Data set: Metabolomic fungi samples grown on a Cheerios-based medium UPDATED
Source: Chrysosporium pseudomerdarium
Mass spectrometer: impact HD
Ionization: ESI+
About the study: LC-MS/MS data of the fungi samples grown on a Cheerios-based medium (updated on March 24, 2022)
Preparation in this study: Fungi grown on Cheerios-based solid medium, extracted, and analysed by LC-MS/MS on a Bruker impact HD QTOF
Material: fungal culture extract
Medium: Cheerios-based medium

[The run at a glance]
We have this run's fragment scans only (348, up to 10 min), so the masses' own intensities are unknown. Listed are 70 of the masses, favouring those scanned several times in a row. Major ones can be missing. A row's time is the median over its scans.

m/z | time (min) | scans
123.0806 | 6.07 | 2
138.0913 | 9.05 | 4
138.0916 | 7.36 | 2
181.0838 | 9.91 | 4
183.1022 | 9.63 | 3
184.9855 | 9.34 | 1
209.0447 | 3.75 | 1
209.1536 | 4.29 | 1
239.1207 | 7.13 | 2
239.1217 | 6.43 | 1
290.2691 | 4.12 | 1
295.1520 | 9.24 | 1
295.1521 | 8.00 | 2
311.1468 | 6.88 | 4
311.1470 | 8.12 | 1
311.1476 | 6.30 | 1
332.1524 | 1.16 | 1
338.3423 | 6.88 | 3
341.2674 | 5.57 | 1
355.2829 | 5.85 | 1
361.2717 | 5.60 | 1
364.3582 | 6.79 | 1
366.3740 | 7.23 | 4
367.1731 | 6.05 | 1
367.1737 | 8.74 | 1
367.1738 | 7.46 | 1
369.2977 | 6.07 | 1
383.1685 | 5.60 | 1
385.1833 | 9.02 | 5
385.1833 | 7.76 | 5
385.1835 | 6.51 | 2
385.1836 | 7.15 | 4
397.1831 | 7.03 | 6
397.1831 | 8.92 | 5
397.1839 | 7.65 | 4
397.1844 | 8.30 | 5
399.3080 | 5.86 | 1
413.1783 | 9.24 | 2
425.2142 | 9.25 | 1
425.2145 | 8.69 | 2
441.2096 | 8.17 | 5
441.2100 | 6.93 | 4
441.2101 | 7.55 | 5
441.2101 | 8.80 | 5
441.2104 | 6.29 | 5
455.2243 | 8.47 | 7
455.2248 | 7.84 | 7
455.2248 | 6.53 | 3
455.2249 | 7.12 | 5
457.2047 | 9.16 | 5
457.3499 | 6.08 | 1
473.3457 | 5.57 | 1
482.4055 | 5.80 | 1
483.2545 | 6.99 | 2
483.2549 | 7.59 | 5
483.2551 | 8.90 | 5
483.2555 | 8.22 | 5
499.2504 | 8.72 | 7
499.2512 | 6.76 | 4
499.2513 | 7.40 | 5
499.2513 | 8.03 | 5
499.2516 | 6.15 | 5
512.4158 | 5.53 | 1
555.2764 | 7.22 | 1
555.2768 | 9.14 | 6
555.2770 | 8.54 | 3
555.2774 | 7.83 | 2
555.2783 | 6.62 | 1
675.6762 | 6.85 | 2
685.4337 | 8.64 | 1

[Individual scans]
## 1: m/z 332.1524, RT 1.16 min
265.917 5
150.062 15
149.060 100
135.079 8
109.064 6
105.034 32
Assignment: Assigned product ions: 149.060 C9H9O2+, 105.034 C7H5O+. [M+NH4]+ of C18H18O5: Diethylene glycol dibenzoate, O=C(OCCOCCOC(=O)c1ccccc1)c1ccccc1. (p = 0.97). Likely class: Benzene and substituted derivatives.
Possible structures for C18H18O5 [M+NH4]+ (probability): Diethylene glycol dibenzoate, O=C(OCCOCCOC(=O)c1ccccc1)c1ccccc1, p=0.97; none of these, p=0.03

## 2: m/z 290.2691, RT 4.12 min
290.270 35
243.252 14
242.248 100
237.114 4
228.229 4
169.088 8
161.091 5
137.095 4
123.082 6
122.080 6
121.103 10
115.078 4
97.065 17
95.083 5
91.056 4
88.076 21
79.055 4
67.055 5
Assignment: Assigned product ions: 242.248 C15H32NO+, 122.080 C4H12NO3+, 97.065 C6H9O+, 88.076 C4H10NO+. Ion C16H36NO3+, likely [M+H]+ of C16H35NO3; structure open. (p = 0.77).
Possible structures for C16H35NO3 [M+H]+ (probability): N,N-bis(2-hydroxyethyl)dodecan-1-amine oxide, CCCCCCCCCCCC[N+]([O-])(CCO)CCO, p=0.46; none of these, p=0.54

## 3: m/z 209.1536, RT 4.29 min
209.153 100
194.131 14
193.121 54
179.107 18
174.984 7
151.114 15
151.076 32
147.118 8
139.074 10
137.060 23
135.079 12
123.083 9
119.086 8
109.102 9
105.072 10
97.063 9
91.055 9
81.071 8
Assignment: Peaks explained: 193.121 C12H17O2+, 179.107 C11H15O2+, 151.076 C9H11O2+, 135.079 C9H11O+, 109.102 C8H13+, 91.055 C7H7+. Ion C13H21O2+, likely [M+H]+ of C13H20O2; structure open. (p = 0.93) Likely class: Pyrans.

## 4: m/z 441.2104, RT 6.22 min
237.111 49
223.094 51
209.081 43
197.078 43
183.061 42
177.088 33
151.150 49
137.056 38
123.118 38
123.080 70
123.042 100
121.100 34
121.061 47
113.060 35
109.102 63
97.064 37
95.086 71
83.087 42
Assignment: Ion C20H34NaO9+, likely [M+Na]+ of C20H34O9; structure open. This scan alone may not settle the call. (p = 0.81)

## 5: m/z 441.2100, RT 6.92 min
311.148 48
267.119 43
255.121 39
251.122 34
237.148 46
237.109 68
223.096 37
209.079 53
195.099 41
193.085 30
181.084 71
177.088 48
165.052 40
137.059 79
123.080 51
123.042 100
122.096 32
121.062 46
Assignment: Ion C20H34NaO9+, likely [M+Na]+ of C20H34O9; structure open. This scan alone may not settle the call. (p = 0.80)

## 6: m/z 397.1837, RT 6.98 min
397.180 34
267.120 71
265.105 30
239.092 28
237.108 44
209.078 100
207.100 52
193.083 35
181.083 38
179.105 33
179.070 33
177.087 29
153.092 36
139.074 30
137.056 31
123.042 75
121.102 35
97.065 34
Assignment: Ion C18H30NaO8+, likely [M+Na]+ of C18H30O8; structure open. This scan alone may not settle the call. (p = 0.84)

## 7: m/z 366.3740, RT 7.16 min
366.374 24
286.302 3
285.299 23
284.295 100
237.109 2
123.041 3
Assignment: Ion C24H48NO+, likely [M+H]+ of C24H47NO; structure open. This scan alone may not settle the call. (p = 0.90).
Possible structures for C24H47NO [M+H]+ (probability): N-cyclohexyloctadecanamide, CCCCCCCCCCCCCCCCCC(=O)NC1CCCCC1, p=0.33; none of these, p=0.67

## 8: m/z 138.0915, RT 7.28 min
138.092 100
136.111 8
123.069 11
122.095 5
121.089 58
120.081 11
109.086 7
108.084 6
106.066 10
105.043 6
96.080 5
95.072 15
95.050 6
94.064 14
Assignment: Assigned product ions: 120.081 C8H10N+, 106.066 C7H8N+, 95.050 C6H7O+, 94.064 C6H8N+. Ion C8H12NO+, likely [M+H]+ of C8H11NO; structure open. (p = 0.91)

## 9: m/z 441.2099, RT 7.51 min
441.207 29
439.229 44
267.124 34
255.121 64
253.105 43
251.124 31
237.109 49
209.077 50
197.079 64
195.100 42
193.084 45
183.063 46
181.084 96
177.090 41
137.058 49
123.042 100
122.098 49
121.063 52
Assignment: Ion C20H34NaO9+, likely [M+Na]+ of C20H34O9; structure open. This scan alone may not settle the call. (p = 0.81)

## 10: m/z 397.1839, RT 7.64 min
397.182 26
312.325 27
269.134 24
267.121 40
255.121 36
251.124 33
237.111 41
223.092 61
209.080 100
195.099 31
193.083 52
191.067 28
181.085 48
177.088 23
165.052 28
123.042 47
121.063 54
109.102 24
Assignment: Ion C18H30NaO8+, likely [M+Na]+ of C18H30O8; structure open. This scan alone may not settle the call. (p = 0.84)

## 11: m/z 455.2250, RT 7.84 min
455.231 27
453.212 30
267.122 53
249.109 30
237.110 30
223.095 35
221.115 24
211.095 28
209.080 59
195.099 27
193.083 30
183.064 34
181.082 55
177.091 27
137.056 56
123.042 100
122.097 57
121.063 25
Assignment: Ion C21H36NaO9+, likely [M+Na]+ of C21H36O9; structure open. This scan alone may not settle the call. (p = 0.84)

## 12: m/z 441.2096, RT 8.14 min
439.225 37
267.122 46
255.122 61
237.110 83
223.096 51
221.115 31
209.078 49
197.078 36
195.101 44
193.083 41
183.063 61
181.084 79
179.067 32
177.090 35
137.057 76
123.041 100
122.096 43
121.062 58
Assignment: Ion C20H34NaO9+, likely [M+Na]+ of C20H34O9; structure open. This scan alone may not settle the call. (p = 0.81)

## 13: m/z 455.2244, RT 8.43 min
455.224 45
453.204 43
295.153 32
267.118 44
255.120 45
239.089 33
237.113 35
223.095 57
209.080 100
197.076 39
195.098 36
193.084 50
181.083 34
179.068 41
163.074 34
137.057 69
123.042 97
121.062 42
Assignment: Ion C21H36NaO9+, likely [M+Na]+ of C21H36O9; structure open. This scan alone may not settle the call. (p = 0.77)

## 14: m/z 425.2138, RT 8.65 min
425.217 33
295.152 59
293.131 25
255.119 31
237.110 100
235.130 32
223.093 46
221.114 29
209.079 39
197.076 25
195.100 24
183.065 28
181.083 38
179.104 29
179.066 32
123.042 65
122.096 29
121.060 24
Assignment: Assigned product ions: 235.130 C12H20NaO3+, 223.093 C10H16NaO4+, 221.114 C11H18NaO3+, 179.104 C9H16NaO2+. Ion C20H34NaO8+, likely [M+Na]+ of C20H34O8; structure open. (p = 0.88)

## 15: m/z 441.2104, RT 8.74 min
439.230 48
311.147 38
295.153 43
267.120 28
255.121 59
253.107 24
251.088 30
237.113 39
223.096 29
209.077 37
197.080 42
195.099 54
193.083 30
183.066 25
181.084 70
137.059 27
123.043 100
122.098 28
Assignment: Ion C20H34NaO9+, likely [M+Na]+ of C20H34O9; structure open. This scan alone may not settle the call. (p = 0.81)

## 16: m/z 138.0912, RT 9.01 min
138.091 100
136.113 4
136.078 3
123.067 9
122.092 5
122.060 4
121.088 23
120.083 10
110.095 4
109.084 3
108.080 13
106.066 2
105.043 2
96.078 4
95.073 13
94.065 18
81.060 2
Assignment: Fragment formulas: 110.095 C7H12N+, 108.080 C7H10N+, 94.065 C6H8N+. Ion C8H12NO+, likely [M+H]+ of C8H11NO; structure open. (p = 0.92)

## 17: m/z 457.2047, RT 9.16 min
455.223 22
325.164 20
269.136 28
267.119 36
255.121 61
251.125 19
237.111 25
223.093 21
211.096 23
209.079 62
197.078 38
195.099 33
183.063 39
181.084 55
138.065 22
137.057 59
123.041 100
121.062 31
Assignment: Ion C20H34NaO10+, likely [M+Na]+ of C20H34O10; structure open. This scan alone may not settle the call. (p = 0.80)

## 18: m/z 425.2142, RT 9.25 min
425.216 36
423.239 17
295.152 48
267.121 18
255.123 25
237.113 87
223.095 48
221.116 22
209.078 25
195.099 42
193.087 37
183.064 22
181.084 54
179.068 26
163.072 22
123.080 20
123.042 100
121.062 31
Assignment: Ion C20H34NaO8+, likely [M+Na]+ of C20H34O8; structure open. This scan alone may not settle the call. (p = 0.82)

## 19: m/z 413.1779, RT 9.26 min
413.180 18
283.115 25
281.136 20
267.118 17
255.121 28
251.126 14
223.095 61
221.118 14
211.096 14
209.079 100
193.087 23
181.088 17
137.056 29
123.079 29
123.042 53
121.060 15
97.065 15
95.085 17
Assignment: Assigned product ions: 221.118 C13H17O3+, 211.096 C11H15O4+, 193.087 C11H13O3+, 97.065 C6H9O+, 95.085 C7H11+. Ion C18H30NaO9+, likely [M+Na]+ of C18H30O9; structure open. (p = 0.79)

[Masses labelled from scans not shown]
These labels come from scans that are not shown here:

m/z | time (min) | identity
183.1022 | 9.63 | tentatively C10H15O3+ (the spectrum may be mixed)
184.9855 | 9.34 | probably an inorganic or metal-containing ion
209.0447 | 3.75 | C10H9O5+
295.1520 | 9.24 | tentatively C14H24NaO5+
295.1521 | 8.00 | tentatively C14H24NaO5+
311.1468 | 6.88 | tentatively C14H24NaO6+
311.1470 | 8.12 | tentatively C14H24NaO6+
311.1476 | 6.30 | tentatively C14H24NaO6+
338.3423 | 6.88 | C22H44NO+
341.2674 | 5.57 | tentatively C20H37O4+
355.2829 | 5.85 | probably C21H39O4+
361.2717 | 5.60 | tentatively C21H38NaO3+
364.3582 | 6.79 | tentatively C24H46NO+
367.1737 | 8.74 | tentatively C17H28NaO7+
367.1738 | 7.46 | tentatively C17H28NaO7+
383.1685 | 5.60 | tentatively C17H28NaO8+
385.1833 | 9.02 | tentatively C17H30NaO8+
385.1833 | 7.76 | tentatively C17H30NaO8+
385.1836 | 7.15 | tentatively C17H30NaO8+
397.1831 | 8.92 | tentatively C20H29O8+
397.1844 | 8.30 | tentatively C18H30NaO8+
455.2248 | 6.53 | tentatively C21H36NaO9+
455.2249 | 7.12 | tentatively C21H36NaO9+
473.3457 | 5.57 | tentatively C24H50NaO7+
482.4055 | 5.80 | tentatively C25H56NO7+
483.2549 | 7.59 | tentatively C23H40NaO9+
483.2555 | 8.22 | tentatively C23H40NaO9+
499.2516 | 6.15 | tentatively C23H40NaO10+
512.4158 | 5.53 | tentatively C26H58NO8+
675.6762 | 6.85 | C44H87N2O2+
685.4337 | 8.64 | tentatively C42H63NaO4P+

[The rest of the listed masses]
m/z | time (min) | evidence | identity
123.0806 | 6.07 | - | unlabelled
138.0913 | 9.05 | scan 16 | probably C8H11NO [M+H]+
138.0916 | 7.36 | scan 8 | probably C8H11NO [M+H]+
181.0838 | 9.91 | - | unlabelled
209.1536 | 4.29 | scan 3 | probably C13H20O2 [M+H]+
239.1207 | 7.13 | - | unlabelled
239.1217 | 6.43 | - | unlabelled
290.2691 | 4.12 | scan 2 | probably C16H35NO3 [M+H]+
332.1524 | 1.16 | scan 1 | Diethylene glycol dibenzoate, C18H18O5 [M+NH4]+, usually a lab contaminant
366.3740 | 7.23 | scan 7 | probably C24H47NO [M+H]+
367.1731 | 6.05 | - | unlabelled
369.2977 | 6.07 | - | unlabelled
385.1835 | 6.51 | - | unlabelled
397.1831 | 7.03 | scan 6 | probably C18H30O8 [M+Na]+
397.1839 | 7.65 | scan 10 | probably C18H30O8 [M+Na]+
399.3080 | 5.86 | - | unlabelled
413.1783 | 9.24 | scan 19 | probably C18H30O9 [M+Na]+
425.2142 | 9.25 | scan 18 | probably C20H34O8 [M+Na]+
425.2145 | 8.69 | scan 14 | probably C20H34O8 [M+Na]+
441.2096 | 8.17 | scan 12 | probably C20H34O9 [M+Na]+
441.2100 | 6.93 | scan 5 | probably C20H34O9 [M+Na]+
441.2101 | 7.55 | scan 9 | probably C20H34O9 [M+Na]+
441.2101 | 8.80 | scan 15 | probably C20H34O9 [M+Na]+
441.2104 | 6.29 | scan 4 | probably C20H34O9 [M+Na]+
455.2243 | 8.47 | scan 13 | probably C21H36O9 [M+Na]+
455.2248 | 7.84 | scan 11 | probably C21H36O9 [M+Na]+
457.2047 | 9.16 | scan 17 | probably C20H34O10 [M+Na]+
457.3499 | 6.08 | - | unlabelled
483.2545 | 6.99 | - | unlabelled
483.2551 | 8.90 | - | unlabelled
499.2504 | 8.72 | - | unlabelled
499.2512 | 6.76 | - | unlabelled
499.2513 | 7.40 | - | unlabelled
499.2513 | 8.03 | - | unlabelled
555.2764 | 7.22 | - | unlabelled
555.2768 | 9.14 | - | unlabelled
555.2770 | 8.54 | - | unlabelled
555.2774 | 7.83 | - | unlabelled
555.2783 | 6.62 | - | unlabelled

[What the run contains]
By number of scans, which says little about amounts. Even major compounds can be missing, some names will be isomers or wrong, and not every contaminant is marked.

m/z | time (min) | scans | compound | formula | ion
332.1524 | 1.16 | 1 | Diethylene glycol dibenzoate, usually a lab contaminant | C18H18O5 | [M+NH4]+